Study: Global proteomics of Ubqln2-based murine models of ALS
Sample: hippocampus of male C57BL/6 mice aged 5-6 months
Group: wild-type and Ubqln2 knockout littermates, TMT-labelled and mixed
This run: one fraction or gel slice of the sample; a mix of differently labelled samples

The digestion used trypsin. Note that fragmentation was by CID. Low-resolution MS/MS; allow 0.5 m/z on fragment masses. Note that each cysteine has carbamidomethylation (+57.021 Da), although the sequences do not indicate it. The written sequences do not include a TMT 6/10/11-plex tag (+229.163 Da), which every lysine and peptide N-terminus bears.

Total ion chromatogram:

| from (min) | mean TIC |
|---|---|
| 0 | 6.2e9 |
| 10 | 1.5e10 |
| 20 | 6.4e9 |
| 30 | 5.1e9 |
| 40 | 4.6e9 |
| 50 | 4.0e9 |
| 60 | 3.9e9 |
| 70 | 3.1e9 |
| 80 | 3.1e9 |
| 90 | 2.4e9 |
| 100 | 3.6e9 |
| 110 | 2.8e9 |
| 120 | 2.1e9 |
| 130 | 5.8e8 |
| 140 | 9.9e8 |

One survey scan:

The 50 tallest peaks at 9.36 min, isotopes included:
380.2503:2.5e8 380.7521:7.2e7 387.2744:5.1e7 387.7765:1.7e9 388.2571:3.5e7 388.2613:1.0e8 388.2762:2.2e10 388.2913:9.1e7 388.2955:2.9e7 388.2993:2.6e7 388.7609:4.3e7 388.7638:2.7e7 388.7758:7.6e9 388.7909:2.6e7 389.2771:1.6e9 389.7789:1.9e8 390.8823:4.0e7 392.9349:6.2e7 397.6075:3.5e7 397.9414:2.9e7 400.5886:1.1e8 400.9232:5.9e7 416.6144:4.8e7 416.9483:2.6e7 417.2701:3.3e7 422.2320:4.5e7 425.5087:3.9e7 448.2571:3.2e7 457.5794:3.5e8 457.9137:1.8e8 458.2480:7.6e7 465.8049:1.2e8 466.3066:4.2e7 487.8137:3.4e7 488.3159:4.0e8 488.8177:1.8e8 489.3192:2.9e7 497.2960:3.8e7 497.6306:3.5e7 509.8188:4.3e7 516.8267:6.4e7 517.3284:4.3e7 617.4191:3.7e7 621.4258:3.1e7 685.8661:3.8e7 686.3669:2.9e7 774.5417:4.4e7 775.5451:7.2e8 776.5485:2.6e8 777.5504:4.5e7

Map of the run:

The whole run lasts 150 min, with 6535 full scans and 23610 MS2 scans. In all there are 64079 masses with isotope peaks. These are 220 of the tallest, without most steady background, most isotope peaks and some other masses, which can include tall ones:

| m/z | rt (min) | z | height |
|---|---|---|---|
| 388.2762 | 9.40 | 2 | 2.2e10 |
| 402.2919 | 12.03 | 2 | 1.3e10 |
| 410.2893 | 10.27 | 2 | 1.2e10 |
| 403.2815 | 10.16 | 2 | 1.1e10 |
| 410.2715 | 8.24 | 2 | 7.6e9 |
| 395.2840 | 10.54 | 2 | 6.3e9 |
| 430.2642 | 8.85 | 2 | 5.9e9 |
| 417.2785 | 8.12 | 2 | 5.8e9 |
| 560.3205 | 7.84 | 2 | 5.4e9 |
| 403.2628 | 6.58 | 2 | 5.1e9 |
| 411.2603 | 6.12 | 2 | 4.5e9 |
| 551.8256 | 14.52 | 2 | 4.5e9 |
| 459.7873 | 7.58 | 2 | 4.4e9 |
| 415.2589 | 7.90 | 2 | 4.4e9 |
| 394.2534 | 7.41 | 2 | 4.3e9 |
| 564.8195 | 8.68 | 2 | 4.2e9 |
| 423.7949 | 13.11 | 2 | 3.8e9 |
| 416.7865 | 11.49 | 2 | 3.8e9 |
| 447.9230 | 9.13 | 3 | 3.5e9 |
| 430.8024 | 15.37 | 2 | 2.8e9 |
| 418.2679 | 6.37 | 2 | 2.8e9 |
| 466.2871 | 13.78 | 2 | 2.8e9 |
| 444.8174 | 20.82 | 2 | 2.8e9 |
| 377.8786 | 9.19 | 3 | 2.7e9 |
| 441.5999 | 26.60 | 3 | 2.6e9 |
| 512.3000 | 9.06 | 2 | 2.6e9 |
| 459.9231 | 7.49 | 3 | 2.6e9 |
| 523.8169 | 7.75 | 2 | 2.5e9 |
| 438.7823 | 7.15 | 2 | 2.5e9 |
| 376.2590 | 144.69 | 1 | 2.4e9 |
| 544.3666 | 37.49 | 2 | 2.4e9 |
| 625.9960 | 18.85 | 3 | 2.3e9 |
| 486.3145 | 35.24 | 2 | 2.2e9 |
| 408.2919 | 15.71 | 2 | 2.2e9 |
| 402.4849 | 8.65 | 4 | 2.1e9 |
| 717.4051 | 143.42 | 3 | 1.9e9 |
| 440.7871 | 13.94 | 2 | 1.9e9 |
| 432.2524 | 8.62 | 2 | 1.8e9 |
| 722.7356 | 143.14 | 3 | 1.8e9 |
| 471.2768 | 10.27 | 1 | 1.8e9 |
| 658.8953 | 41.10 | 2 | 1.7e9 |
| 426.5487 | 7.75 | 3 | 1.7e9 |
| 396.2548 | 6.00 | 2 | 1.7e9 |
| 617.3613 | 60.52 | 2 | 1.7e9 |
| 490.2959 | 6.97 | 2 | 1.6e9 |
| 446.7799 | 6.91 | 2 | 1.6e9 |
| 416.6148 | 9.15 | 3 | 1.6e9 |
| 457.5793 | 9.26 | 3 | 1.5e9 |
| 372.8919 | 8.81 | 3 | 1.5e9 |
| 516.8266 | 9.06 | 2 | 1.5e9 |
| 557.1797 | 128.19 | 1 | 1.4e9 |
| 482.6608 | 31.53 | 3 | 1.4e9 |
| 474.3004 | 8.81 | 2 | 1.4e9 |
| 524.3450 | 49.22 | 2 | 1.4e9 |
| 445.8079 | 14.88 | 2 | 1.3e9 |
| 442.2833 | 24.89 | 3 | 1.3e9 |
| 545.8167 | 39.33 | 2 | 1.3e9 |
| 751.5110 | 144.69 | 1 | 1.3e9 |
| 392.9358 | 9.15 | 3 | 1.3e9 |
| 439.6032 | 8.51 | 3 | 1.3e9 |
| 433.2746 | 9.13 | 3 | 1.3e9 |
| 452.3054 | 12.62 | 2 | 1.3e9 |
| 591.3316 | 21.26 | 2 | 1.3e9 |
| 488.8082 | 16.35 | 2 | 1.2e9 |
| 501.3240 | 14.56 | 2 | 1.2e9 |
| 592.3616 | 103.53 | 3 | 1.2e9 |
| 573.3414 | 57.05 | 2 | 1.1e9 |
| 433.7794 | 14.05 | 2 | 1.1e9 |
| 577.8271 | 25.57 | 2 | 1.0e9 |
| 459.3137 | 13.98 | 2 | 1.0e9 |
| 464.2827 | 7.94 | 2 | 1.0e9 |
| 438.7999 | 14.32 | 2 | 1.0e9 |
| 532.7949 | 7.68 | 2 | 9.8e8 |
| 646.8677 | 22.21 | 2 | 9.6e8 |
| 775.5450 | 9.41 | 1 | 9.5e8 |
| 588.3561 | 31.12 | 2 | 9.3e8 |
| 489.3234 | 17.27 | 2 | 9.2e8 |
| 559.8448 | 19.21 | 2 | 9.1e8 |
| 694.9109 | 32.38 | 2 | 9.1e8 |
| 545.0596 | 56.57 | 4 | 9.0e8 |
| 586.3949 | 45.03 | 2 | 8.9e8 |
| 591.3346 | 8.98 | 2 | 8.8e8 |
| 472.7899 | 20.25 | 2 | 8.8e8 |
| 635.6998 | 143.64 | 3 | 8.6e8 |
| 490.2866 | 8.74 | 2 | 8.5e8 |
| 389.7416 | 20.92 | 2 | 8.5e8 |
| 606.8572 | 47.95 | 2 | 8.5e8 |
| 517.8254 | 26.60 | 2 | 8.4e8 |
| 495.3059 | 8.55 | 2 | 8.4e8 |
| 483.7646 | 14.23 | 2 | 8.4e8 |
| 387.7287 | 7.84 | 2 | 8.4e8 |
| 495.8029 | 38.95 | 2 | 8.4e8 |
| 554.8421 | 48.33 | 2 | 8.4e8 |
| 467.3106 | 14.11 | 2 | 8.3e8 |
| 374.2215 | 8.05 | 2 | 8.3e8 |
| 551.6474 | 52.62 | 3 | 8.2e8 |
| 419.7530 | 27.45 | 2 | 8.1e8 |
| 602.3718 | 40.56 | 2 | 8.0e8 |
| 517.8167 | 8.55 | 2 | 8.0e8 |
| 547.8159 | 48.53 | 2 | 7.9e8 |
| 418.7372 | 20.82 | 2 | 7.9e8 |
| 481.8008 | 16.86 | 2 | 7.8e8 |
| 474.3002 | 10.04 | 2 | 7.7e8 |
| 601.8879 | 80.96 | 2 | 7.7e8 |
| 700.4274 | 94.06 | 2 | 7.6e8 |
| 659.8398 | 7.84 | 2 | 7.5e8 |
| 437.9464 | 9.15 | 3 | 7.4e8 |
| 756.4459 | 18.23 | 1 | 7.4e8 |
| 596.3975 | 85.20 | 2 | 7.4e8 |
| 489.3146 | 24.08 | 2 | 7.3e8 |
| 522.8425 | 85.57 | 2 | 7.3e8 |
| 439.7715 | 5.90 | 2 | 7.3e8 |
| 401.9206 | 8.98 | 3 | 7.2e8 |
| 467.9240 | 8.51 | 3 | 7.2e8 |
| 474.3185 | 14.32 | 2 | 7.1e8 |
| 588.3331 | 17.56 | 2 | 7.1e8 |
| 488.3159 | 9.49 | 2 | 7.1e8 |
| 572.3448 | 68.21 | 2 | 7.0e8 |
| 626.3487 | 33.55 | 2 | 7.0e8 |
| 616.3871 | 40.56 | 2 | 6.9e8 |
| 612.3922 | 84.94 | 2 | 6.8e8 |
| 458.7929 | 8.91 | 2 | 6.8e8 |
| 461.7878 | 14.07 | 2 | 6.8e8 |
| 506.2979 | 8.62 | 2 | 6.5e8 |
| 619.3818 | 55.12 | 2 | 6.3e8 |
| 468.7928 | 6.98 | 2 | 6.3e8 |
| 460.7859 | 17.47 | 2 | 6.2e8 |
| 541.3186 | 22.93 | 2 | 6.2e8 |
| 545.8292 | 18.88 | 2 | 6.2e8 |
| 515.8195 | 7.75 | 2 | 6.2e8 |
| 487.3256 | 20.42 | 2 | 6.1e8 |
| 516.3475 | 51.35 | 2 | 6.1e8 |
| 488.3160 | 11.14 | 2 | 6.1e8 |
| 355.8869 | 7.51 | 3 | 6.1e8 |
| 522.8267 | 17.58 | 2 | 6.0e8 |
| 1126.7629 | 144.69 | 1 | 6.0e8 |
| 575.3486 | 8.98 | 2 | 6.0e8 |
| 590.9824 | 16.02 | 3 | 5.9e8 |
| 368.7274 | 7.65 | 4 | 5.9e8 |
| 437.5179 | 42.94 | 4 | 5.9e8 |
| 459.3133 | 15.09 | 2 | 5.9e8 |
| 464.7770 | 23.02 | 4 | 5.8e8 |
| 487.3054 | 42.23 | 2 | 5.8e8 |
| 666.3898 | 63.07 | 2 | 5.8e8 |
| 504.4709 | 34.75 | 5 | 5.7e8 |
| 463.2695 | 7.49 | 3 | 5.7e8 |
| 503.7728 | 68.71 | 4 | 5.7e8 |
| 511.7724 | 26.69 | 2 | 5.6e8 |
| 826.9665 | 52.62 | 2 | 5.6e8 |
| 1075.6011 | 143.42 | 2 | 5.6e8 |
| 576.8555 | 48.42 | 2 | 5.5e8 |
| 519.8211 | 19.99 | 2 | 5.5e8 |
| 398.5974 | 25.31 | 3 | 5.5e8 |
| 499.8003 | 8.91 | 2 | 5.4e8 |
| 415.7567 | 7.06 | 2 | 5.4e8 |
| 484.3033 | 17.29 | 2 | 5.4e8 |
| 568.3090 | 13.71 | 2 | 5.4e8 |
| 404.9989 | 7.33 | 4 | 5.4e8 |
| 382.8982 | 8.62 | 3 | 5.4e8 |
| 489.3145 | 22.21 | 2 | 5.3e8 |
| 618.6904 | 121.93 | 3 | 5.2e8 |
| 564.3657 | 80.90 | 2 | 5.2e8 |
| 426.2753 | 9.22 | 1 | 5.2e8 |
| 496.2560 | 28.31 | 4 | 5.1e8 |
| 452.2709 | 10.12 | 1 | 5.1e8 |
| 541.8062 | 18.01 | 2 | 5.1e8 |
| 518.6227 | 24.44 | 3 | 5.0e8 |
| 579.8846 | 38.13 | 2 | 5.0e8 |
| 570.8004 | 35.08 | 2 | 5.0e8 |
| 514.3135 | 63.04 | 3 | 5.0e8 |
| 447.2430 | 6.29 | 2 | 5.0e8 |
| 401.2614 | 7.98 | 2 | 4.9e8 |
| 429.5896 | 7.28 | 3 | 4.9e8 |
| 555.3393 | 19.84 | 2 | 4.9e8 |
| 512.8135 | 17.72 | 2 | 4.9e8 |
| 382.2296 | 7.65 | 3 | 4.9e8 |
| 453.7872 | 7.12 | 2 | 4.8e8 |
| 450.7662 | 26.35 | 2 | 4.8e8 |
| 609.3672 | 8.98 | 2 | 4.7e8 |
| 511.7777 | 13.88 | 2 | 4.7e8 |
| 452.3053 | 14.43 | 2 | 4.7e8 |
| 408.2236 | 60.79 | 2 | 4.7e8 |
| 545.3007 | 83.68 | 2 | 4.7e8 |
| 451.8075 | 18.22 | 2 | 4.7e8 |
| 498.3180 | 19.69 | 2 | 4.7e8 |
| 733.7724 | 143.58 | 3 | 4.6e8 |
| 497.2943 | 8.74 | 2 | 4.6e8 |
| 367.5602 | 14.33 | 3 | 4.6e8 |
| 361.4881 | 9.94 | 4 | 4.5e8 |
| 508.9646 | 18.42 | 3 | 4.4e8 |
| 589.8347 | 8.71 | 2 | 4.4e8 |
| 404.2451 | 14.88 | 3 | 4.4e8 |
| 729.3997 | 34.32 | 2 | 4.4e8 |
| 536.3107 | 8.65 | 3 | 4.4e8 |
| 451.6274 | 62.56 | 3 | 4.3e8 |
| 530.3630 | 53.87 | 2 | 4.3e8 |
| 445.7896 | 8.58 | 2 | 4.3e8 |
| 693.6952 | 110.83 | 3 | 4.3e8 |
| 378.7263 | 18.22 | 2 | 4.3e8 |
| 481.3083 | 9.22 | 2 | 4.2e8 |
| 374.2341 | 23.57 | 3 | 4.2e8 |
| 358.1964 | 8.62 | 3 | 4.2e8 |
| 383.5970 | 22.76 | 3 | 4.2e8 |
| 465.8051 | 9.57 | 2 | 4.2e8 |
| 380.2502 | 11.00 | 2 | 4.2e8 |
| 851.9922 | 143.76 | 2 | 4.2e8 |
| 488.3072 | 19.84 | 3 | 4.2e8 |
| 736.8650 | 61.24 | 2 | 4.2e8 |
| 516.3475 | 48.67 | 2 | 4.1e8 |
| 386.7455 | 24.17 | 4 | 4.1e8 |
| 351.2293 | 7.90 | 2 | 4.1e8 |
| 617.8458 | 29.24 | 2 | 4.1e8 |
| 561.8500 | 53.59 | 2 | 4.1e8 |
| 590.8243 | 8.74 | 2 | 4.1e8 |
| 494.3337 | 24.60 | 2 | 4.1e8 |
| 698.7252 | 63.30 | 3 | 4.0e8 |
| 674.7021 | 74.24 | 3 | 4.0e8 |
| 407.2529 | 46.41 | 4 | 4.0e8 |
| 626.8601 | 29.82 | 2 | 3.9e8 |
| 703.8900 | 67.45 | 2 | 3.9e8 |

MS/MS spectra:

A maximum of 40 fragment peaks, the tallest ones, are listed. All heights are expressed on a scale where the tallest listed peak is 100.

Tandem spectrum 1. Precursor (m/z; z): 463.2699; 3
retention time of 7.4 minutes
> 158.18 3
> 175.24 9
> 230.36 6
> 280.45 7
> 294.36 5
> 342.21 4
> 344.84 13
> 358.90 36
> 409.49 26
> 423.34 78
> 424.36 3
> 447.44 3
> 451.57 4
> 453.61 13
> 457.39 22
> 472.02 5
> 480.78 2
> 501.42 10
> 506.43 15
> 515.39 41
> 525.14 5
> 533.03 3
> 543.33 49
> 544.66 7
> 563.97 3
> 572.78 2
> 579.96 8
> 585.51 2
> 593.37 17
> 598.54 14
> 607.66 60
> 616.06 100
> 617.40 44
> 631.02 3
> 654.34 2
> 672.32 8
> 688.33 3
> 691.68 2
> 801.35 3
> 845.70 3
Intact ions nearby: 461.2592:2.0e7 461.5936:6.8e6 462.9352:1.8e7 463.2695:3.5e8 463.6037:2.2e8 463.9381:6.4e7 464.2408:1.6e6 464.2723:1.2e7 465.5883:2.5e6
Match: KEEPSPSR (confidence 0.99)
Fragment ions:
> 158.18 3 [y1-17]
> 175.24 9 [y1]
> 230.36 6 [?]
> 280.45 7 [?]
> 294.36 5 [b1^2]
> 342.21 4 [y3-17]
> 344.84 13 [?]
> 358.90 36 [b2^2]
> 409.49 26 [?]
> 423.34 78 [b3^2]
> 424.36 3 [?]
> 447.44 3 [?]
> 451.57 4 [?]
> 453.61 13 [?]
> 457.39 22 [precursor-18^3]
> 472.02 5 [b4^2]
> 480.78 2 [?]
> 501.42 10 [?]
> 506.43 15 [b5-18^2]
> 515.39 41 [b5^2]
> 525.14 5 [?]
> 533.03 3 [?]
> 543.33 49 [y5]
> 544.66 7 [?]
> 563.97 3 [b6^2]
> 572.78 2 [?]
> 579.96 8 [?]
> 585.51 2 [?]
> 593.37 17 [?]
> 598.54 14 [b7-18^2]
> 607.66 60 [b7^2]
> 616.06 100 [?]
> 617.40 44 [?]
> 631.02 3 [?]
> 654.34 2 [y6-18]
> 672.32 8 [y6]
> 688.33 3 [?]
> 691.68 2 [?]
> 801.35 3 [y7]
> 845.70 3 [b3]

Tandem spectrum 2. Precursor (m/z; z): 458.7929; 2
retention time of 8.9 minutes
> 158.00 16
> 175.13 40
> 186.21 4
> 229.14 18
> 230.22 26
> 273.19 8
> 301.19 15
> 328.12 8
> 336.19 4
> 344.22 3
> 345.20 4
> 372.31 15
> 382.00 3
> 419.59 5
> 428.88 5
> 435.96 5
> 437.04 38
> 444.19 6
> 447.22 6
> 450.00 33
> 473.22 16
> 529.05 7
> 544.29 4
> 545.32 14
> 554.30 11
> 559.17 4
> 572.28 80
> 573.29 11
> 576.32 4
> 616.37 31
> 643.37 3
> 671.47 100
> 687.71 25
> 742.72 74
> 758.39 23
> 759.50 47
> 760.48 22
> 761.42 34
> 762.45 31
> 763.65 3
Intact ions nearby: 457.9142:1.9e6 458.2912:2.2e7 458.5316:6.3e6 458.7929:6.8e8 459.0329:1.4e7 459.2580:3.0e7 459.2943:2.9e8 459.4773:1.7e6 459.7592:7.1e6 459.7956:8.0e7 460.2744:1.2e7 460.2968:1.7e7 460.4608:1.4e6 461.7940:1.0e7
Match: AATVVAR (confidence 0.99)
Fragment ions:
> 158.00 16 [y1-17]
> 175.13 40 [y1]
> 186.21 4 [?]
> 229.14 18 [y2-17]
> 230.22 26 [?]
> 273.19 8 [a1]
> 301.19 15 [b1]
> 328.12 8 [y3-17]
> 336.19 4 [?]
> 344.22 3 [a2]
> 345.20 4 [y3]
> 372.31 15 [b2]
> 382.00 3 [?]
> 419.59 5 [?]
> 428.88 5 [?]
> 435.96 5 [?]
> 437.04 38 [?]
> 444.19 6 [y4]
> 447.22 6 [?]
> 450.00 33 [precursor-18^2]
> 473.22 16 [b3]
> 529.05 7 [?]
> 544.29 4 [a4]
> 545.32 14 [y5]
> 554.30 11 [b4-18]
> 559.17 4 [?]
> 572.28 80 [b4]
> 573.29 11 [b4 13C]
> 576.32 4 [?]
> 616.37 31 [y6]
> 643.37 3 [a5]
> 671.47 100 [b5]
> 687.71 25 [?]
> 742.72 74 [?]
> 758.39 23 [?]
> 759.50 47 [?]
> 760.48 22 [?]
> 761.42 34 [?]
> 762.45 31 [?]
> 763.65 3 [?]

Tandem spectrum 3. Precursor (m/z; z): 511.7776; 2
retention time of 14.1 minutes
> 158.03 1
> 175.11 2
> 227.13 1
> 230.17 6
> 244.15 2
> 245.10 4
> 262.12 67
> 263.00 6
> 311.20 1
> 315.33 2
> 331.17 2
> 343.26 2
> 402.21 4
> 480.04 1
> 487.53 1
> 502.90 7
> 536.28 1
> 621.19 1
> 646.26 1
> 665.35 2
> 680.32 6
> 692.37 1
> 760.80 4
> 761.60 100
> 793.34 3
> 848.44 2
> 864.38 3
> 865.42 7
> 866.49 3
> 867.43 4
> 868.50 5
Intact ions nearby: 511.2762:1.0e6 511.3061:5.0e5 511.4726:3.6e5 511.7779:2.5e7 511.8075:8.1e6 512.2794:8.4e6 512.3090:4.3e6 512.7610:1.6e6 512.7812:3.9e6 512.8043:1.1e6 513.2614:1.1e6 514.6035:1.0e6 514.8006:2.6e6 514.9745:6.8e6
Match: TAPFDSR (confidence 0.98)
Fragment ions:
> 158.03 1 [?]
> 175.11 2 [y1]
> 227.13 1 [?]
> 230.17 6 [?]
> 244.15 2 [?]
> 245.10 4 [y2-17]
> 262.12 67 [y2]
> 263.00 6 [?]
> 311.20 1 [?]
> 315.33 2 [?]
> 331.17 2 [?]
> 343.26 2 [?]
> 402.21 4 [b2]
> 480.04 1 [?]
> 487.53 1 [?]
> 502.90 7 [precursor-18^2]
> 536.28 1 [?]
> 621.19 1 [?]
> 646.26 1 [?]
> 665.35 2 [?]
> 680.32 6 [?]
> 692.37 1 [?]
> 760.80 4 [?]
> 761.60 100 [b5]
> 793.34 3 [?]
> 848.44 2 [b6]
> 864.38 3 [?]
> 865.42 7 [?]
> 866.49 3 [?]
> 867.43 4 [?]
> 868.50 5 [?]

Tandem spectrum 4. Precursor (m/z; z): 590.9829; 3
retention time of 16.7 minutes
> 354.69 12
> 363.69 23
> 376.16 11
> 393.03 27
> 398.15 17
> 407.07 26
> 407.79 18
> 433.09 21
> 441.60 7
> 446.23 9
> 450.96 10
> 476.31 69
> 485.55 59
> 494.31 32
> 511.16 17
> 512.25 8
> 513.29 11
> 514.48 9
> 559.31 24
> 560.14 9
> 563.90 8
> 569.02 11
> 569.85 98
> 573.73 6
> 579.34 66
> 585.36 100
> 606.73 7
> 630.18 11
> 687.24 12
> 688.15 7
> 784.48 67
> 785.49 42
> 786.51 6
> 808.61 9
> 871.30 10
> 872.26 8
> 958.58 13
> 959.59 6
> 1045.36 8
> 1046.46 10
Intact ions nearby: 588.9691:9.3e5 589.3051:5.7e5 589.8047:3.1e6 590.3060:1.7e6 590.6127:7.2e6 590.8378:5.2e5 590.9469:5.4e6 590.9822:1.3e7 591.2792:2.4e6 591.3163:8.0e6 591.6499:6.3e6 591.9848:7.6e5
Match: GSHSQSSSPGALTLGR (confidence 0.99)
Fragment ions:
> 354.69 12 [?]
> 363.69 23 [b5^2]
> 376.16 11 [?]
> 393.03 27 [y8^2]
> 398.15 17 [?]
> 407.07 26 [b6^2]
> 407.79 18 [?]
> 433.09 21 [?]
> 441.60 7 [?]
> 446.23 9 [y4]
> 450.96 10 [b7^2]
> 476.31 69 [?]
> 485.55 59 [?]
> 494.31 32 [b8^2]
> 511.16 17 [b3]
> 512.25 8 [b3 13C]
> 513.29 11 [?]
> 514.48 9 [?]
> 559.31 24 [y5]
> 560.14 9 [y5 13C]
> 563.90 8 [?]
> 569.02 11 [?]
> 569.85 98 [?]
> 573.73 6 [?]
> 579.34 66 [?]
> 585.36 100 [?]
> 606.73 7 [b11^2]
> 630.18 11 [y6]
> 687.24 12 [y7]
> 688.15 7 [y7 13C]
> 784.48 67 [y8]
> 785.49 42 [y8 13C]
> 786.51 6 [?]
> 808.61 9 [?]
> 871.30 10 [y9]
> 872.26 8 [?]
> 958.58 13 [y10]
> 959.59 6 [y10 13C]
> 1045.36 8 [y11]
> 1046.46 10 [?]

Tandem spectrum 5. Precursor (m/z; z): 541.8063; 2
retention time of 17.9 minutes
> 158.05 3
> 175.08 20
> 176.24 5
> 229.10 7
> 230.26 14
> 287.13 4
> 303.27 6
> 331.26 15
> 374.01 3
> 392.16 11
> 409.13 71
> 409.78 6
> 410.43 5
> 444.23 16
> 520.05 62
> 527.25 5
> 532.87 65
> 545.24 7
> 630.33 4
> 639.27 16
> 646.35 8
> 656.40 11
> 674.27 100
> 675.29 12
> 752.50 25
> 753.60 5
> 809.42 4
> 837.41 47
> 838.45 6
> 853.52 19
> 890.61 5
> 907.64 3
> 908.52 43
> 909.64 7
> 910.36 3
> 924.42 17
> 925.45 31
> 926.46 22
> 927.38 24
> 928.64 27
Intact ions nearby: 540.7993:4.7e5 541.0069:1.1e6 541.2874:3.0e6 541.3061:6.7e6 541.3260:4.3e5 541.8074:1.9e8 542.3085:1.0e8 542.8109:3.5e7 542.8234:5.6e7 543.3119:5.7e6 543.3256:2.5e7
Match: TITEYAR (confidence 0.99)
Fragment ions:
> 158.05 3 [y1-17]
> 175.08 20 [y1]
> 176.24 5 [?]
> 229.10 7 [y2-17]
> 230.26 14 [?]
> 287.13 4 [?]
> 303.27 6 [a1]
> 331.26 15 [b1]
> 374.01 3 [?]
> 392.16 11 [y3-17]
> 409.13 71 [y3]
> 409.78 6 [?]
> 410.43 5 [?]
> 444.23 16 [b2]
> 520.05 62 [?]
> 527.25 5 [b3-18]
> 532.87 65 [precursor-18^2]
> 545.24 7 [b3]
> 630.33 4 [?]
> 639.27 16 [y5]
> 646.35 8 [a4]
> 656.40 11 [b4-18]
> 674.27 100 [b4]
> 675.29 12 [b4 13C]
> 752.50 25 [y6]
> 753.60 5 [y6 13C]
> 809.42 4 [a5]
> 837.41 47 [b5]
> 838.45 6 [b5 13C]
> 853.52 19 [?]
> 890.61 5 [b6-18]
> 907.64 3 [?]
> 908.52 43 [b6]
> 909.64 7 [b6 13C]
> 910.36 3 [?]
> 924.42 17 [?]
> 925.45 31 [?]
> 926.46 22 [?]
> 927.38 24 [?]
> 928.64 27 [?]

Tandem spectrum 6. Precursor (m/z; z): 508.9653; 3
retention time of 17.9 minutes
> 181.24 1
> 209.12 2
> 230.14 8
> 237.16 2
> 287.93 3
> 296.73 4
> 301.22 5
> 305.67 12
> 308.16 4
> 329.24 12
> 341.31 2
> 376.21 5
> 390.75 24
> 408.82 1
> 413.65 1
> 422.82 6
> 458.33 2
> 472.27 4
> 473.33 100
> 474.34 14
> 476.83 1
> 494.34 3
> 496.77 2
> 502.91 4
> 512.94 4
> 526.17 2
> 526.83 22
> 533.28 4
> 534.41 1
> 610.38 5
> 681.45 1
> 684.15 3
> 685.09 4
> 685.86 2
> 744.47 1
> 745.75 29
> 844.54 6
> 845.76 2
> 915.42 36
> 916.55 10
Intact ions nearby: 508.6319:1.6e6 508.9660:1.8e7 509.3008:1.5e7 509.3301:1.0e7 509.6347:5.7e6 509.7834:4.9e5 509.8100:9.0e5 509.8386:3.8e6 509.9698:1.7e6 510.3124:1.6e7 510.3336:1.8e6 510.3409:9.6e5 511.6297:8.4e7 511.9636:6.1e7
Match: TTTPDVAHPK (confidence 0.99)
Fragment ions:
> 181.24 1 [?]
> 209.12 2 [?]
> 230.14 8 [?]
> 237.16 2 [?]
> 287.93 3 [?]
> 296.73 4 [?]
> 301.22 5 [?]
> 305.67 12 [y3^2]
> 308.16 4 [?]
> 329.24 12 [?]
> 341.31 2 [?]
> 376.21 5 [y1]
> 390.75 24 [y5^2]
> 408.82 1 [?]
> 413.65 1 [?]
> 422.82 6 [b6^2]
> 458.33 2 [b7^2]
> 472.27 4 [?]
> 473.33 100 [y2]
> 474.34 14 [y2 13C]
> 476.83 1 [?]
> 494.34 3 [?]
> 496.77 2 [y7^2]
> 502.91 4 [?]
> 512.94 4 [?]
> 526.17 2 [?]
> 526.83 22 [b8^2]
> 533.28 4 [b3]
> 534.41 1 [b3 13C]
> 610.38 5 [y3]
> 681.45 1 [?]
> 684.15 3 [?]
> 685.09 4 [?]
> 685.86 2 [?]
> 744.47 1 [?]
> 745.75 29 [?]
> 844.54 6 [b6]
> 845.76 2 [?]
> 915.42 36 [b7]
> 916.55 10 [b7 13C]

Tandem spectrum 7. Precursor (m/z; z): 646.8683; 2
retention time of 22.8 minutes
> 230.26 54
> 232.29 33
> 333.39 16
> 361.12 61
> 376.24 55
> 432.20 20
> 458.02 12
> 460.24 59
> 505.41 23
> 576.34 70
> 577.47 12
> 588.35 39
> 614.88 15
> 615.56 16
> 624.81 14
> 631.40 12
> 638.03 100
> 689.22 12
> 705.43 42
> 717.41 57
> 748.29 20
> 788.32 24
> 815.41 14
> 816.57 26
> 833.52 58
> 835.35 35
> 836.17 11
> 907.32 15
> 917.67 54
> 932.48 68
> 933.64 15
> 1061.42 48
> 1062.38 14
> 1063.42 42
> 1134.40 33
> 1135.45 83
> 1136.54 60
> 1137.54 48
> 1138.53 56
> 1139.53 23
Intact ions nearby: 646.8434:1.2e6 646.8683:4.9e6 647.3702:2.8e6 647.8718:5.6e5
Match: MVQEAEK (confidence 0.99)
Fragment ions:
> 230.26 54 [?]
> 232.29 33 [?]
> 333.39 16 [?]
> 361.12 61 [b1]
> 376.24 55 [y1]
> 432.20 20 [a2]
> 458.02 12 [?]
> 460.24 59 [b2]
> 505.41 23 [y2]
> 576.34 70 [y3]
> 577.47 12 [y3 13C]
> 588.35 39 [b3]
> 614.88 15 [?]
> 615.56 16 [?]
> 624.81 14 [?]
> 631.40 12 [?]
> 638.03 100 [precursor-18^2]
> 689.22 12 [?]
> 705.43 42 [y4]
> 717.41 57 [b4]
> 748.29 20 [?]
> 788.32 24 [b5]
> 815.41 14 [y5-18]
> 816.57 26 [?]
> 833.52 58 [y5]
> 835.35 35 [?]
> 836.17 11 [?]
> 907.32 15 [?]
> 917.67 54 [?]
> 932.48 68 [y6]
> 933.64 15 [y6 13C]
> 1061.42 48 [?]
> 1062.38 14 [?]
> 1063.42 42 [?]
> 1134.40 33 [?]
> 1135.45 83 [?]
> 1136.54 60 [?]
> 1137.54 48 [?]
> 1138.53 56 [?]
> 1139.53 23 [?]

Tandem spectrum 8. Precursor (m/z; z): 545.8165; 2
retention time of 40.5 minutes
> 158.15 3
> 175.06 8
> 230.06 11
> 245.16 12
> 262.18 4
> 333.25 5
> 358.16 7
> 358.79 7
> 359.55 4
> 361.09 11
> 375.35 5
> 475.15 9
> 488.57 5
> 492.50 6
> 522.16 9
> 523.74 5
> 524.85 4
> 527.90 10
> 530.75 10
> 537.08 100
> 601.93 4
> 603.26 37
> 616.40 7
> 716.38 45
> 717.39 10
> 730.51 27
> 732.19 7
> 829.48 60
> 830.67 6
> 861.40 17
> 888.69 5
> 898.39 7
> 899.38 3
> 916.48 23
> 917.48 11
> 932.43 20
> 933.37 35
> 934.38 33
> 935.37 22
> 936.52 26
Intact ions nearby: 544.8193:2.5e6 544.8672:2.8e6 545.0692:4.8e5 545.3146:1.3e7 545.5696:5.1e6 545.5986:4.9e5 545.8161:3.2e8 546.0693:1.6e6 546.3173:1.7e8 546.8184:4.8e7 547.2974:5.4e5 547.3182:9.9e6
Match: MNQLLSR (confidence 0.99)
Fragment ions:
> 158.15 3 [y1-17]
> 175.06 8 [y1]
> 230.06 11 [?]
> 245.16 12 [y2-17 or y4^2]
> 262.18 4 [y2]
> 333.25 5 [a1]
> 358.16 7 [y3-17]
> 358.79 7 [?]
> 359.55 4 [?]
> 361.09 11 [b1]
> 375.35 5 [y3]
> 475.15 9 [b2]
> 488.57 5 [?]
> 492.50 6 [?]
> 522.16 9 [?]
> 523.74 5 [?]
> 524.85 4 [?]
> 527.90 10 [?]
> 530.75 10 [?]
> 537.08 100 [precursor-18^2]
> 601.93 4 [?]
> 603.26 37 [b3]
> 616.40 7 [y5]
> 716.38 45 [b4]
> 717.39 10 [b4 13C]
> 730.51 27 [y6]
> 732.19 7 [?]
> 829.48 60 [b5]
> 830.67 6 [b5 13C]
> 861.40 17 [?]
> 888.69 5 [?]
> 898.39 7 [b6-18]
> 899.38 3 [?]
> 916.48 23 [b6]
> 917.48 11 [b6 13C]
> 932.43 20 [?]
> 933.37 35 [?]
> 934.38 33 [?]
> 935.37 22 [?]
> 936.52 26 [?]

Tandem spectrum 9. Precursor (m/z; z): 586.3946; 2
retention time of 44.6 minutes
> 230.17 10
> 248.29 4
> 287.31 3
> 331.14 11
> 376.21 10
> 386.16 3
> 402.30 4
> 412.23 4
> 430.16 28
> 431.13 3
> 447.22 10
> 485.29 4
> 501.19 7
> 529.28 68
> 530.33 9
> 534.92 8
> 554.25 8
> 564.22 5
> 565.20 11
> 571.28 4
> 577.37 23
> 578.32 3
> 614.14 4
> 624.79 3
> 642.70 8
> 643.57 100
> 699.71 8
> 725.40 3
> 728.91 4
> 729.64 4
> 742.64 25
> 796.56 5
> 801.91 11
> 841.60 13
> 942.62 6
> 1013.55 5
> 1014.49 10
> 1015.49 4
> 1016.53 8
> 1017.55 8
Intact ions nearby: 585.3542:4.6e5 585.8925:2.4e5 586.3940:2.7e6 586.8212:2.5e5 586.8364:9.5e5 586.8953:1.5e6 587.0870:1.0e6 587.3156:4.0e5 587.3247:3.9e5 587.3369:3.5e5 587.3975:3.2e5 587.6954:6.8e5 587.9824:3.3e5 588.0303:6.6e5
Match: TVVPVAK (confidence 0.95)
Fragment ions:
> 230.17 10 [?]
> 248.29 4 [?]
> 287.31 3 [?]
> 331.14 11 [b1]
> 376.21 10 [y1]
> 386.16 3 [?]
> 402.30 4 [a2]
> 412.23 4 [b2-18]
> 430.16 28 [b2]
> 431.13 3 [b2 13C]
> 447.22 10 [y2]
> 485.29 4 [?]
> 501.19 7 [a3]
> 529.28 68 [b3]
> 530.33 9 [b3 13C]
> 534.92 8 [?]
> 554.25 8 [?]
> 564.22 5 [?]
> 565.20 11 [?]
> 571.28 4 [?]
> 577.37 23 [precursor-18^2]
> 578.32 3 [?]
> 614.14 4 [?]
> 624.79 3 [?]
> 642.70 8 [?]
> 643.57 100 [y4]
> 699.71 8 [?]
> 725.40 3 [?]
> 728.91 4 [?]
> 729.64 4 [?]
> 742.64 25 [y5]
> 796.56 5 [b6]
> 801.91 11 [?]
> 841.60 13 [y6]
> 942.62 6 [?]
> 1013.55 5 [?]
> 1014.49 10 [?]
> 1015.49 4 [?]
> 1016.53 8 [?]
> 1017.55 8 [?]

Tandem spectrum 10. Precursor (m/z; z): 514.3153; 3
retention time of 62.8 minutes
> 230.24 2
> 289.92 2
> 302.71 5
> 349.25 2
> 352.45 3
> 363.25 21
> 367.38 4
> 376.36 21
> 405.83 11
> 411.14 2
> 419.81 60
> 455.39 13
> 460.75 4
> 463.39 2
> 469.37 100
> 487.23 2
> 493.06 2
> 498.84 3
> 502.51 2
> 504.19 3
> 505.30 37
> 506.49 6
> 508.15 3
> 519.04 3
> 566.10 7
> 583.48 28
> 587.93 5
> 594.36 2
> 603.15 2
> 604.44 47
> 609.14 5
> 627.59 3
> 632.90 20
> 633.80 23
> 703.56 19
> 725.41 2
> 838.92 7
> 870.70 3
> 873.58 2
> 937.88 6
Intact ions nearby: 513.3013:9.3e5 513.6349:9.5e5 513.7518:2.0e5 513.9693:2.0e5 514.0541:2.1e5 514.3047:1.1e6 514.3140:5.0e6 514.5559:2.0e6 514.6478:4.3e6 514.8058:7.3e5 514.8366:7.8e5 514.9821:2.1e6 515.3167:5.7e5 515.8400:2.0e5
Match: HPNFLVVEK (confidence 0.99)
Fragment ions:
> 230.24 2 [?]
> 289.92 2 [b3^2]
> 302.71 5 [?]
> 349.25 2 [?]
> 352.45 3 [y4^2]
> 363.25 21 [b4^2]
> 367.38 4 [b1]
> 376.36 21 [y1]
> 405.83 11 [?]
> 411.14 2 [?]
> 419.81 60 [b5^2]
> 455.39 13 [?]
> 460.75 4 [?]
> 463.39 2 [?]
> 469.37 100 [b6^2]
> 487.23 2 [?]
> 493.06 2 [?]
> 498.84 3 [?]
> 502.51 2 [?]
> 504.19 3 [?]
> 505.30 37 [y2]
> 506.49 6 [y2 13C]
> 508.15 3 [?]
> 519.04 3 [b7^2]
> 566.10 7 [?]
> 583.48 28 [b8^2]
> 587.93 5 [y8^2]
> 594.36 2 [?]
> 603.15 2 [?]
> 604.44 47 [y3]
> 609.14 5 [?]
> 627.59 3 [?]
> 632.90 20 [?]
> 633.80 23 [?]
> 703.56 19 [y4]
> 725.41 2 [b4]
> 838.92 7 [?]
> 870.70 3 [?]
> 873.58 2 [?]
> 937.88 6 [?]

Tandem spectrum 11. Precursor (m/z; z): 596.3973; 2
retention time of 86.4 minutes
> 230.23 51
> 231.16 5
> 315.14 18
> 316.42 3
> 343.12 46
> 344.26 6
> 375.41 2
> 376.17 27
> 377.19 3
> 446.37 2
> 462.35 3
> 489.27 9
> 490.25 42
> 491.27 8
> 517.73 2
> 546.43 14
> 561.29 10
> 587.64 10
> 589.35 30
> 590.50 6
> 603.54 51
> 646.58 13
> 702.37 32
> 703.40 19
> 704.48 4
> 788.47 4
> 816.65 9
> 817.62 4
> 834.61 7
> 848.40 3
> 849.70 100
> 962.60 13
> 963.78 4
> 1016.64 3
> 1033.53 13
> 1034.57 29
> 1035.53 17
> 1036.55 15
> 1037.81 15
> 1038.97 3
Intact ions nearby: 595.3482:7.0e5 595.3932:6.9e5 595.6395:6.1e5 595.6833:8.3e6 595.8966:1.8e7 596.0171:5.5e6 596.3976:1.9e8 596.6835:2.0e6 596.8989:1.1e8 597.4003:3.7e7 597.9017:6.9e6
Match: LFVGGIK (confidence 0.45); IFVGGIK (confidence 0.25); LFVGGLK (confidence 0.25)
Fragment ions for the leading candidate:
> 230.23 51 [?]
> 231.16 5 [?]
> 315.14 18 [a1]
> 316.42 3 [?]
> 343.12 46 [b1]
> 344.26 6 [?]
> 375.41 2 [?]
> 376.17 27 [y1]
> 377.19 3 [y1 13C]
> 446.37 2 [?]
> 462.35 3 [a2]
> 489.27 9 [y2]
> 490.25 42 [b2]
> 491.27 8 [b2 13C]
> 517.73 2 [?]
> 546.43 14 [y3]
> 561.29 10 [a3]
> 587.64 10 [precursor-18^2]
> 589.35 30 [b3]
> 590.50 6 [b3 13C]
> 603.54 51 [y4]
> 646.58 13 [b4]
> 702.37 32 [y5]
> 703.40 19 [?]
> 704.48 4 [?]
> 788.47 4 [a6]
> 816.65 9 [b6]
> 817.62 4 [b6 13C]
> 834.61 7 [?]
> 848.40 3 [?]
> 849.70 100 [y6]
> 962.60 13 [?]
> 963.78 4 [?]
> 1016.64 3 [?]
> 1033.53 13 [?]
> 1034.57 29 [?]
> 1035.53 17 [?]
> 1036.55 15 [?]
> 1037.81 15 [?]
> 1038.97 3 [?]

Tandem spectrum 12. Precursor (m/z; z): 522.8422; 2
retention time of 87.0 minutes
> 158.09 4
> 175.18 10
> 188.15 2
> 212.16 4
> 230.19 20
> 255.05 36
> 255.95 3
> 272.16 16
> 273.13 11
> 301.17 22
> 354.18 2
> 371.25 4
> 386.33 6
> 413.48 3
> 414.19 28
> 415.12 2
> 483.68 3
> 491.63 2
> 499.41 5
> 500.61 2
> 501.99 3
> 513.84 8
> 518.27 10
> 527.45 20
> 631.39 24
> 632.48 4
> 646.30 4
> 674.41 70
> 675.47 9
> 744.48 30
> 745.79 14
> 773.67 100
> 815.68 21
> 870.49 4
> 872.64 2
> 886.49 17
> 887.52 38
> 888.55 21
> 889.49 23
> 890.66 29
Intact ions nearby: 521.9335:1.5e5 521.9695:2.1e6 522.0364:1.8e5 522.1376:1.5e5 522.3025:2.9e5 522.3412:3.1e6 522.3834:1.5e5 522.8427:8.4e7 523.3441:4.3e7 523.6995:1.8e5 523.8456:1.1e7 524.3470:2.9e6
Match: ALLFVPR (confidence 0.70); AILFVPR (confidence 0.25)
Fragment ions for the leading candidate:
> 158.09 4 [y1-17]
> 175.18 10 [y1]
> 188.15 2 [?]
> 212.16 4 [?]
> 230.19 20 [?]
> 255.05 36 [?]
> 255.95 3 [?]
> 272.16 16 [y2]
> 273.13 11 [?]
> 301.17 22 [b1]
> 354.18 2 [y3-17]
> 371.25 4 [y3]
> 386.33 6 [a2]
> 413.48 3 [?]
> 414.19 28 [b2]
> 415.12 2 [b2 13C]
> 483.68 3 [?]
> 491.63 2 [?]
> 499.41 5 [a3]
> 500.61 2 [?]
> 501.99 3 [?]
> 513.84 8 [precursor-18^2]
> 518.27 10 [y4]
> 527.45 20 [b3]
> 631.39 24 [y5]
> 632.48 4 [y5 13C]
> 646.30 4 [?]
> 674.41 70 [b4]
> 675.47 9 [b4 13C]
> 744.48 30 [y6]
> 745.79 14 [?]
> 773.67 100 [b5]
> 815.68 21 [?]
> 870.49 4 [b6]
> 872.64 2 [?]
> 886.49 17 [?]
> 887.52 38 [?]
> 888.55 21 [?]
> 889.49 23 [?]
> 890.66 29 [?]

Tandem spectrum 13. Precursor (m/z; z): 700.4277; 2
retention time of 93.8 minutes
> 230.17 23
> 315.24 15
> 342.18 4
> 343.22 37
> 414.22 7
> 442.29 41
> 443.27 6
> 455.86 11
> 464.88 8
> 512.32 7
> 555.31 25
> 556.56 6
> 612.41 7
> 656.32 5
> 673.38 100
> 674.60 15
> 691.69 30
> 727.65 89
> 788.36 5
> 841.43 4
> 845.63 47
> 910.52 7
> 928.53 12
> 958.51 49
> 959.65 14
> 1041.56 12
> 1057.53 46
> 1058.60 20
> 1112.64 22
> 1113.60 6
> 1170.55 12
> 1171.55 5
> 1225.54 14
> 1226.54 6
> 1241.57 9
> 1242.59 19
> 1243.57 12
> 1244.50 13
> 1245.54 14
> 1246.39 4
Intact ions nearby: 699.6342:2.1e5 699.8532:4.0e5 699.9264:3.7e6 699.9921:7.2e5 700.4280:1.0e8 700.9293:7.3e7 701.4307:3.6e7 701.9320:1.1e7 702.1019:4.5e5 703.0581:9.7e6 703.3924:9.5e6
Match: LVLGDNSLAIR (confidence 0.99)
Fragment ions:
> 230.17 23 [?]
> 315.24 15 [a1]
> 342.18 4 [y3-17]
> 343.22 37 [b1]
> 414.22 7 [?]
> 442.29 41 [b2]
> 443.27 6 [b2 13C]
> 455.86 11 [?]
> 464.88 8 [?]
> 512.32 7 [?]
> 555.31 25 [b3]
> 556.56 6 [?]
> 612.41 7 [b4]
> 656.32 5 [y6-17]
> 673.38 100 [y6]
> 674.60 15 [?]
> 691.69 30 [precursor-18^2]
> 727.65 89 [?]
> 788.36 5 [y7]
> 841.43 4 [b6]
> 845.63 47 [y8]
> 910.52 7 [b7-18]
> 928.53 12 [b7]
> 958.51 49 [y9]
> 959.65 14 [y9 13C]
> 1041.56 12 [b8]
> 1057.53 46 [y10]
> 1058.60 20 [y10 13C]
> 1112.64 22 [b9]
> 1113.60 6 [b9 13C]
> 1170.55 12 [?]
> 1171.55 5 [?]
> 1225.54 14 [?]
> 1226.54 6 [?]
> 1241.57 9 [?]
> 1242.59 19 [?]
> 1243.57 12 [?]
> 1244.50 13 [?]
> 1245.54 14 [?]
> 1246.39 4 [?]

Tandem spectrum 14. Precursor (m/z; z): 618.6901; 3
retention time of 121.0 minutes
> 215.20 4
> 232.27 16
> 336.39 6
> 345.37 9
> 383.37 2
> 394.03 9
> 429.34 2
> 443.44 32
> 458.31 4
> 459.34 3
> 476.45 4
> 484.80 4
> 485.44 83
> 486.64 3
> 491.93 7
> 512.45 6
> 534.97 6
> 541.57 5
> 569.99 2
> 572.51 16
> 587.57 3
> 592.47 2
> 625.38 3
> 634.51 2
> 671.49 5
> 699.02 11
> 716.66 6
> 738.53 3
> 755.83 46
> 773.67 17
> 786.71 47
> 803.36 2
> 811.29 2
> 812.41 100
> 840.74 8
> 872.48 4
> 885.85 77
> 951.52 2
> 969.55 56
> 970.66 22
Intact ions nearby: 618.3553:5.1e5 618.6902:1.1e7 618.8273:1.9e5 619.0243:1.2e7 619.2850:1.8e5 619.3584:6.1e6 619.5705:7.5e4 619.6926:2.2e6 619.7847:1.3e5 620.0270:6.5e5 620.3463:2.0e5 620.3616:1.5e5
Match: TGAIVDVPVGEELLGR (confidence 0.99)
Fragment ions:
> 215.20 4 [y2-17]
> 232.27 16 [y2]
> 336.39 6 [?]
> 345.37 9 [y3]
> 383.37 2 [?]
> 394.03 9 [b6^2]
> 429.34 2 [?]
> 443.44 32 [b7^2]
> 458.31 4 [y4]
> 459.34 3 [?]
> 476.45 4 [y9-18^2]
> 484.80 4 [?]
> 485.44 83 [y9^2]
> 486.64 3 [?]
> 491.93 7 [b8^2]
> 512.45 6 [?]
> 534.97 6 [y10^2]
> 541.57 5 [b9^2]
> 569.99 2 [b10^2]
> 572.51 16 [b4]
> 587.57 3 [y5]
> 592.47 2 [y11^2]
> 625.38 3 [?]
> 634.51 2 [?]
> 671.49 5 [b5]
> 699.02 11 [?]
> 716.66 6 [y6]
> 738.53 3 [?]
> 755.83 46 [b13^2]
> 773.67 17 [y7]
> 786.71 47 [b6]
> 803.36 2 [?]
> 811.29 2 [?]
> 812.41 100 [b14^2]
> 840.74 8 [b15^2]
> 872.48 4 [y8]
> 885.85 77 [b7]
> 951.52 2 [?]
> 969.55 56 [y9]
> 970.66 22 [y9 13C]

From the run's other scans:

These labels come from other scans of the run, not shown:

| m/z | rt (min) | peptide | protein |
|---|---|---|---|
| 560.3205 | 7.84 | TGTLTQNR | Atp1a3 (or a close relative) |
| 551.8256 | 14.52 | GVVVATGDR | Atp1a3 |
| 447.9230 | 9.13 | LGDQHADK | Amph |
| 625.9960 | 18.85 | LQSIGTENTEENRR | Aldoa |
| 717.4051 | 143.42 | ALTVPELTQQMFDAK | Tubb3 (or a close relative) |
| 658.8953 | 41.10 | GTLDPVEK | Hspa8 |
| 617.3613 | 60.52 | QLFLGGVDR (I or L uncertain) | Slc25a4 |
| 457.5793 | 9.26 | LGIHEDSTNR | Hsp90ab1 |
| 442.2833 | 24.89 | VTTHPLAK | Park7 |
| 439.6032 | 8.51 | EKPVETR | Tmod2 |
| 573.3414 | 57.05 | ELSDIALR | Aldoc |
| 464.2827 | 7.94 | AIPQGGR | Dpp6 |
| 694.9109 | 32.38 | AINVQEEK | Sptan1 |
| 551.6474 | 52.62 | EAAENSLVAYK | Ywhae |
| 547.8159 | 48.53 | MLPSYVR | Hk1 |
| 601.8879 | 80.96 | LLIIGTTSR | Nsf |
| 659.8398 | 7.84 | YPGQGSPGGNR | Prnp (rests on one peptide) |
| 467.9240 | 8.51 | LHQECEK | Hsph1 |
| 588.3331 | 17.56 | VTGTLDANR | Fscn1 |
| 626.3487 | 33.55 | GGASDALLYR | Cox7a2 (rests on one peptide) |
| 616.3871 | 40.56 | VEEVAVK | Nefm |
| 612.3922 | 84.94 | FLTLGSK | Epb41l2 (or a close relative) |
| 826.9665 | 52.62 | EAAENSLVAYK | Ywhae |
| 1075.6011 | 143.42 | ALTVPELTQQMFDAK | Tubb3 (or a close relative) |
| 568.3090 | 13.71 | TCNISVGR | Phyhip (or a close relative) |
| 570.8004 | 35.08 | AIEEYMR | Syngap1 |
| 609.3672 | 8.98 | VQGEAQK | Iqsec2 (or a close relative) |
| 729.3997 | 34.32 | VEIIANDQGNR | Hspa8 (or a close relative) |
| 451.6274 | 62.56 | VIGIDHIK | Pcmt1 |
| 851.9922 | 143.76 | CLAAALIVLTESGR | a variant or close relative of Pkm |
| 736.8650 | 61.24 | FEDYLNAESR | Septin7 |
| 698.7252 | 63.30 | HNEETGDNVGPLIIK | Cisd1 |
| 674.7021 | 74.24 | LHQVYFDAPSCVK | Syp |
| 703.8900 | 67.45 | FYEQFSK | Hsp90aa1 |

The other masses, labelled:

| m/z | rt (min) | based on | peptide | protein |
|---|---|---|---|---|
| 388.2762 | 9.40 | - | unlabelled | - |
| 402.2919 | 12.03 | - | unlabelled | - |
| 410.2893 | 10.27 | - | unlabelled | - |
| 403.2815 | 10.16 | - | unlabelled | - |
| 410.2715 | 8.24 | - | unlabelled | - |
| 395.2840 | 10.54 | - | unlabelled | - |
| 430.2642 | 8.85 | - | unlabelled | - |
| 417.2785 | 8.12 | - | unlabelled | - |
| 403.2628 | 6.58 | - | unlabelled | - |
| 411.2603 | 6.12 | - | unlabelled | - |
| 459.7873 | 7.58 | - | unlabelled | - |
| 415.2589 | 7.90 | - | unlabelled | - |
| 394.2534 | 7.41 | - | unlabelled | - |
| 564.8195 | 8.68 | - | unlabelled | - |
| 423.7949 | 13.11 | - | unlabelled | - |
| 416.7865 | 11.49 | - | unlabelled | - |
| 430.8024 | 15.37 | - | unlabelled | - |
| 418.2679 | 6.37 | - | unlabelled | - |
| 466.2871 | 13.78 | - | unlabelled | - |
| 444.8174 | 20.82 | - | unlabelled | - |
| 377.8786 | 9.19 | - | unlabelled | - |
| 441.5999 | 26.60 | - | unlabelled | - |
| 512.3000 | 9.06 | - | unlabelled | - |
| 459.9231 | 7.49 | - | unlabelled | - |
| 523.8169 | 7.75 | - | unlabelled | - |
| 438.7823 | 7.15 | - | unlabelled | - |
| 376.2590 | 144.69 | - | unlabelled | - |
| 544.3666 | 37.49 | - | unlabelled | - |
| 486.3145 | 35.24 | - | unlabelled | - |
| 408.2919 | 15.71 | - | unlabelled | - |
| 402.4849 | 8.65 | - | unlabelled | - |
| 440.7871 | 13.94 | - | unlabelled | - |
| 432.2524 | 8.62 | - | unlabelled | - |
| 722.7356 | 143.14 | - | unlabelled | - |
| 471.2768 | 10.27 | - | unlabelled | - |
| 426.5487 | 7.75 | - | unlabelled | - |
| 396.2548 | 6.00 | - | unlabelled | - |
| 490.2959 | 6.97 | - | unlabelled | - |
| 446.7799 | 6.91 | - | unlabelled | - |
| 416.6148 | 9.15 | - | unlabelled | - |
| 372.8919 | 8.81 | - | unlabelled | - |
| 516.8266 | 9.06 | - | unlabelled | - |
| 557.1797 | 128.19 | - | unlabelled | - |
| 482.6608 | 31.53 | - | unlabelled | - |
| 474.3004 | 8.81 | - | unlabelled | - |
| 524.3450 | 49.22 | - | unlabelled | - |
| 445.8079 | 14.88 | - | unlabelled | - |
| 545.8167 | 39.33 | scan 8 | MNQLLSR | Syn2 |
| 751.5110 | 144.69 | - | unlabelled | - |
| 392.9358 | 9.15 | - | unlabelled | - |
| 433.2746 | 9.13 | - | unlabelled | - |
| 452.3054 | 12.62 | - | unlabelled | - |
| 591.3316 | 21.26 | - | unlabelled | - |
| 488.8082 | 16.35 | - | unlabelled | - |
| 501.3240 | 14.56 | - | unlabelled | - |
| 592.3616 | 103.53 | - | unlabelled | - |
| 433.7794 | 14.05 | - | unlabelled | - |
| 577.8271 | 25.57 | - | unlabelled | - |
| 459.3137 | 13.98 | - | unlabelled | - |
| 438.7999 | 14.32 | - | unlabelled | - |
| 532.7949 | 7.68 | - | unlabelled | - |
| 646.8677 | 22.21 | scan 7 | MVQEAEK | Hspa8 (or a close relative) |
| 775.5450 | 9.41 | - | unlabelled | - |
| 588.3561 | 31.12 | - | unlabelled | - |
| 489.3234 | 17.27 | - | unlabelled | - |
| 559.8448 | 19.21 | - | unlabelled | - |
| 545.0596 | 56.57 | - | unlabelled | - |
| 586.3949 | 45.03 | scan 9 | TVVPVAK | Crym |
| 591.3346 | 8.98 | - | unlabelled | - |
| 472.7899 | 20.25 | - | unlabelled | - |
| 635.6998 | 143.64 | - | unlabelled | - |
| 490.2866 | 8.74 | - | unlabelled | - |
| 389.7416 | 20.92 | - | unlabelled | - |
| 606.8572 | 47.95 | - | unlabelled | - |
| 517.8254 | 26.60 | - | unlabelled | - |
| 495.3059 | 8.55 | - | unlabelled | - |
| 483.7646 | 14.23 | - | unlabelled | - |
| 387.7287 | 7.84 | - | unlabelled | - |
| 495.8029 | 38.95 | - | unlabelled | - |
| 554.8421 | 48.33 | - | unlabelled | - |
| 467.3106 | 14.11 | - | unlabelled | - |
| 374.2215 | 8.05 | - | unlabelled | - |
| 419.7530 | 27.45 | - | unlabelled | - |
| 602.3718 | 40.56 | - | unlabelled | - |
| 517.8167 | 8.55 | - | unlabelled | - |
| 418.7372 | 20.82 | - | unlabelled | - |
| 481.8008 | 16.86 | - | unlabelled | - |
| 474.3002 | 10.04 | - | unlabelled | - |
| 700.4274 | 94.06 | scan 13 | LVLGDNSLAIR | Got1 |
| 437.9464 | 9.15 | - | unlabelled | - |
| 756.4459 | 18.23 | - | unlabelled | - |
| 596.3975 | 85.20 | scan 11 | LFVGGIK (I or L uncertain) | Hnrnpa1 (or a close relative) |
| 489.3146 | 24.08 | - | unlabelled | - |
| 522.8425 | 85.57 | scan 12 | ALLFVPR (I or L uncertain) | Hsp90aa1 (or a close relative) |
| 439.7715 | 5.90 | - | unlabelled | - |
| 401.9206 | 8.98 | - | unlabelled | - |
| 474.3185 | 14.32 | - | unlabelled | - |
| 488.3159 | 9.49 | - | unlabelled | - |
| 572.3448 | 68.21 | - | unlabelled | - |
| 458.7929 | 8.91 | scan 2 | AATVVAR | Prkar1b (or a close relative) |
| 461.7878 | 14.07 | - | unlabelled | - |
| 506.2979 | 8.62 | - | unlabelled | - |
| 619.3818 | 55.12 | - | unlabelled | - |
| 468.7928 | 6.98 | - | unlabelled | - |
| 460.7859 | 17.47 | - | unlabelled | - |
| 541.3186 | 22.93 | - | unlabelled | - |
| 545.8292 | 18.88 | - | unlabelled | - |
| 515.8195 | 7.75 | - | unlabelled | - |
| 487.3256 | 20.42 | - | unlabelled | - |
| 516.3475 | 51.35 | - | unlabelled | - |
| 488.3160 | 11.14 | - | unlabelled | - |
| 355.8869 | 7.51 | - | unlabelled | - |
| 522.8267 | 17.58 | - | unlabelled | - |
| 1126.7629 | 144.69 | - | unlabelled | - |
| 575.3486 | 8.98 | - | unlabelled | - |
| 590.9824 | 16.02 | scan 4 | GSHSQSSSPGALTLGR | Syn1 |
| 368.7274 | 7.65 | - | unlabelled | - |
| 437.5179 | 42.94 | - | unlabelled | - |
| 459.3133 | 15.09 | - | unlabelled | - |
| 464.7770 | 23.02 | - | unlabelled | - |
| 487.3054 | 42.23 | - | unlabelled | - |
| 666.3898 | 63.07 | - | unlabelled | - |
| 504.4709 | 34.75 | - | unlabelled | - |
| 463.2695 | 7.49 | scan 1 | KEEPSPSR | Cap2 |
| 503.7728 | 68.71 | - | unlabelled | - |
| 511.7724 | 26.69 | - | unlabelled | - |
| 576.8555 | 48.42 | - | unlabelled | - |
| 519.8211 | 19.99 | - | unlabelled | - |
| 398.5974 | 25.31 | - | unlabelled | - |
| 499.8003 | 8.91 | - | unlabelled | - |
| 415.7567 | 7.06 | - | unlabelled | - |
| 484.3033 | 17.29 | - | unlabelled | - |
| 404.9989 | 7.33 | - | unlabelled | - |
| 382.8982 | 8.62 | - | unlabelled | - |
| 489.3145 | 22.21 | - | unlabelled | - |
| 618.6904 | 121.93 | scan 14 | TGAIVDVPVGEELLGR | Atp5f1a |
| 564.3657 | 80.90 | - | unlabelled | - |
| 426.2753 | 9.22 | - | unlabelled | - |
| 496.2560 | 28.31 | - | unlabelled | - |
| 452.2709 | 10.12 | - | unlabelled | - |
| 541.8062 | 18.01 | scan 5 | TITEYAR | Pygb |
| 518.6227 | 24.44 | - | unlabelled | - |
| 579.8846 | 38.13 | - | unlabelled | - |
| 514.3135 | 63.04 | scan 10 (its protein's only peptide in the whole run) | HPNFLVVEK | Atp6v1f (rests on one peptide) |
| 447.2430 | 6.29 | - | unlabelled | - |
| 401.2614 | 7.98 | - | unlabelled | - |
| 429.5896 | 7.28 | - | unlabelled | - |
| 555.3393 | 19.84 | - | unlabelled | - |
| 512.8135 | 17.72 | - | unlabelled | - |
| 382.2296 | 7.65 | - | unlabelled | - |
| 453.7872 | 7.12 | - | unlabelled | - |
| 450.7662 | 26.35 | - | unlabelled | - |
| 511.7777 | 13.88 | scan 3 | TAPFDSR | Cox6b1 |
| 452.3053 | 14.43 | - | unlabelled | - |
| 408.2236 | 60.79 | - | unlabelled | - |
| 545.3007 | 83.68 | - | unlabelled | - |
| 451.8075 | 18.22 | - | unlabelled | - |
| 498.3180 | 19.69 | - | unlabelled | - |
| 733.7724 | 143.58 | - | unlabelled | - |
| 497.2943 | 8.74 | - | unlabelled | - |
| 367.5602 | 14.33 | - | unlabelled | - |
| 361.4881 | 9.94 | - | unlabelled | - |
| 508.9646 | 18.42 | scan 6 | TTTPDVAHPK | Oxr1 |
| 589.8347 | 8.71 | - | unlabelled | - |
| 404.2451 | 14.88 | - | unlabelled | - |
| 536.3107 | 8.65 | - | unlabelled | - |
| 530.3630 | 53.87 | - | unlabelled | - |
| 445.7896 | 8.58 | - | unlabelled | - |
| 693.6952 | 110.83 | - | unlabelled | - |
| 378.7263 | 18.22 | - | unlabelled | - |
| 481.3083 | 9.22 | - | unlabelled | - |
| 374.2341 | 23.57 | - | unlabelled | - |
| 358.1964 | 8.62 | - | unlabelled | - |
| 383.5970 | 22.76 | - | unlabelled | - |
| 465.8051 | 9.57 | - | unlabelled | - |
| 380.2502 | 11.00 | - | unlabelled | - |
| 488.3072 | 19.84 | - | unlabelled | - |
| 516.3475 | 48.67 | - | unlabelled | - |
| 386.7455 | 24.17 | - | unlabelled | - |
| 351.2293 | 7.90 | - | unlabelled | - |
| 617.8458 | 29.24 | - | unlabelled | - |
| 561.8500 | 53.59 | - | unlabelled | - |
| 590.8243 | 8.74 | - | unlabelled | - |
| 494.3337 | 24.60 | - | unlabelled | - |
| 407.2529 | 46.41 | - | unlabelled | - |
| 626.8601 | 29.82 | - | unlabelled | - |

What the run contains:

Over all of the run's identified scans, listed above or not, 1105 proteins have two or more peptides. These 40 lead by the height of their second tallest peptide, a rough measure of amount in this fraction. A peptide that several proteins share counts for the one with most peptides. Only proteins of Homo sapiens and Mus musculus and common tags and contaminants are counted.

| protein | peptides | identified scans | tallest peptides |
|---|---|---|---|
| Sodium/potassium-transporting ATPase subunit alpha-3 (Atp1a3, Q6PIC6) | 11 | 25 | 5.4e9 4.5e9 1.4e8 |
| Heat shock cognate 71 kDa protein (Hspa8, P63017) | 8 | 20 | 1.7e9 9.6e8 4.4e8 |
| ADP/ATP translocase 1 (Slc25a4, P48962) | 4 | 6 | 1.7e9 8.6e8 2.1e7 |
| Spectrin alpha chain, non-erythrocytic 1 (Sptan1, P16546) | 18 | 29 | 9.1e8 6.1e8 3.7e8 |
| ATP synthase F(1) complex subunit alpha, mitochondrial (Atp5f1a, Q03265) | 9 | 41 | 2.0e9 5.2e8 3.9e8 |
| Heat shock protein HSP 90-alpha (Hsp90aa1, P07901) | 8 | 20 | 7.3e8 3.9e8 2.8e8 |
| Pyruvate kinase PKM (Pkm, P52480) | 7 | 14 | 4.2e8 3.9e8 3.5e7 |
| Fructose-bisphosphate aldolase A (Aldoa, P05064) | 10 | 19 | 2.3e9 3.6e8 1.2e7 |
| Heat shock protein 105 kDa (Hsph1, Q61699) | 3 | 3 | 7.2e8 3.5e8 1.2e6 |
| Tubulin beta-3 chain (Tubb3, Q9ERD7) | 7 | 27 | 5.6e8 2.9e8 7.0e7 |
| Phytanoyl-CoA hydroxylase-interacting protein (Phyhip, Q8K0S0) | 5 | 6 | 5.4e8 2.9e8 1.3e8 |
| Spectrin beta chain, non-erythrocytic 1 (Sptbn1, Q62261) | 19 | 44 | 3.3e8 2.5e8 2.4e8 |
| Ketimine reductase mu-crystallin (Crym, O54983) | 2 | 6 | 8.9e8 2.4e8 |
| V-type proton ATPase subunit C 1 (Atp6v1c1, Q9Z1G3) | 4 | 9 | 3.4e8 2.3e8 6.6e7 |
| Plasma membrane calcium-transporting ATPase 1 (Atp2b1, G5E829) | 4 | 22 | 2.1e8 2.0e8 1.6e8 |
| Tubulin alpha-1A chain (Tuba1a, P68369) (or a close relative) | 10 | 31 | 3.6e8 1.9e8 9.1e7 |
| Microtubule-associated protein 1A (Map1a, Q9QYR6) | 16 | 28 | 2.3e8 1.9e8 1.6e8 |
| Aspartate aminotransferase, mitochondrial (Got2, P05202) | 3 | 5 | 2.9e8 1.9e8 1.2e6 |
| Tubulin beta-2A chain (Tubb2a, Q7TMM9) (or a close relative) | 4 | 33 | 2.6e8 1.8e8 3.8e7 |
| Ankyrin-2 (Ank2, Q8C8R3) | 10 | 10 | 3.2e8 1.8e8 6.5e7 |
| Glycerol-3-phosphate dehydrogenase, mitochondrial (Gpd2, Q64521) | 6 | 10 | 3.0e8 1.8e8 4.4e7 |
| Vesicle-fusing ATPase (Nsf, P46460) | 8 | 14 | 7.7e8 1.7e8 4.9e7 |
| V-type proton ATPase 116 kDa subunit a 1 (Atp6v0a1, Q9Z1G4) | 5 | 13 | 1.9e8 1.6e8 1.5e8 |
| Clathrin heavy chain 1 (Cltc, Q68FD5) | 10 | 12 | 3.6e8 1.6e8 3.1e7 |
| A-type potassium channel modulatory protein DPP6 (Dpp6, Q9Z218) | 6 | 8 | 1.0e9 1.6e8 5.3e7 |
| Neural cell adhesion molecule 1 (Ncam1, P13595) | 5 | 6 | 1.6e8 1.6e8 8.9e6 |
| Neurofilament medium polypeptide (Nefm, P08553) | 4 | 6 | 6.9e8 1.6e8 1.7e7 |
| Myosin-10 (Myh10, Q61879) | 9 | 12 | 1.9e8 1.5e8 3.4e7 |
| Phytanoyl-CoA hydroxylase-interacting protein-like (Phyhipl, Q8BGT8) | 2 | 2 | 1.5e8 1.5e8 |
| Calcium/calmodulin-dependent protein kinase type II subunit alpha (Camk2a, P11798) | 9 | 23 | 5.9e8 1.3e8 1.3e8 |
| Microtubule-associated protein 2 (Map2, P20357) | 9 | 23 | 3.0e8 1.3e8 4.0e7 |
| Rab GDP dissociation inhibitor beta (Gdi2, Q61598) | 5 | 15 | 2.0e8 1.3e8 3.1e7 |
| Hexokinase-1 (Hk1, P17710) | 5 | 13 | 7.9e8 1.3e8 8.7e7 |
| Sodium/calcium exchanger 2 (Slc8a2, Q8K596) | 3 | 9 | 2.0e8 1.3e8 0 |
| Heat shock 70 kDa protein 4 (Hspa4, Q61316) | 7 | 7 | 2.1e8 1.3e8 2.9e7 |
| Neurofilament heavy polypeptide (Nefh, P19246) | 2 | 2 | 2.5e8 1.3e8 |
| Dihydropyrimidinase-related protein 2 (Dpysl2, O08553) | 5 | 31 | 7.8e8 1.2e8 5.5e6 |
| Endoplasmic reticulum chaperone BiP (Hspa5, P20029) | 7 | 13 | 3.8e8 1.2e8 4.8e7 |
| Rap1 GTPase-GDP dissociation stimulator 1 (Rap1gds1, E9Q912) | 5 | 11 | 2.5e8 1.2e8 1.0e8 |
| Isocitrate dehydrogenase [NAD] subunit gamma 1, mitochondrial (Idh3g, P70404) | 6 | 8 | 1.6e8 1.2e8 1.1e8 |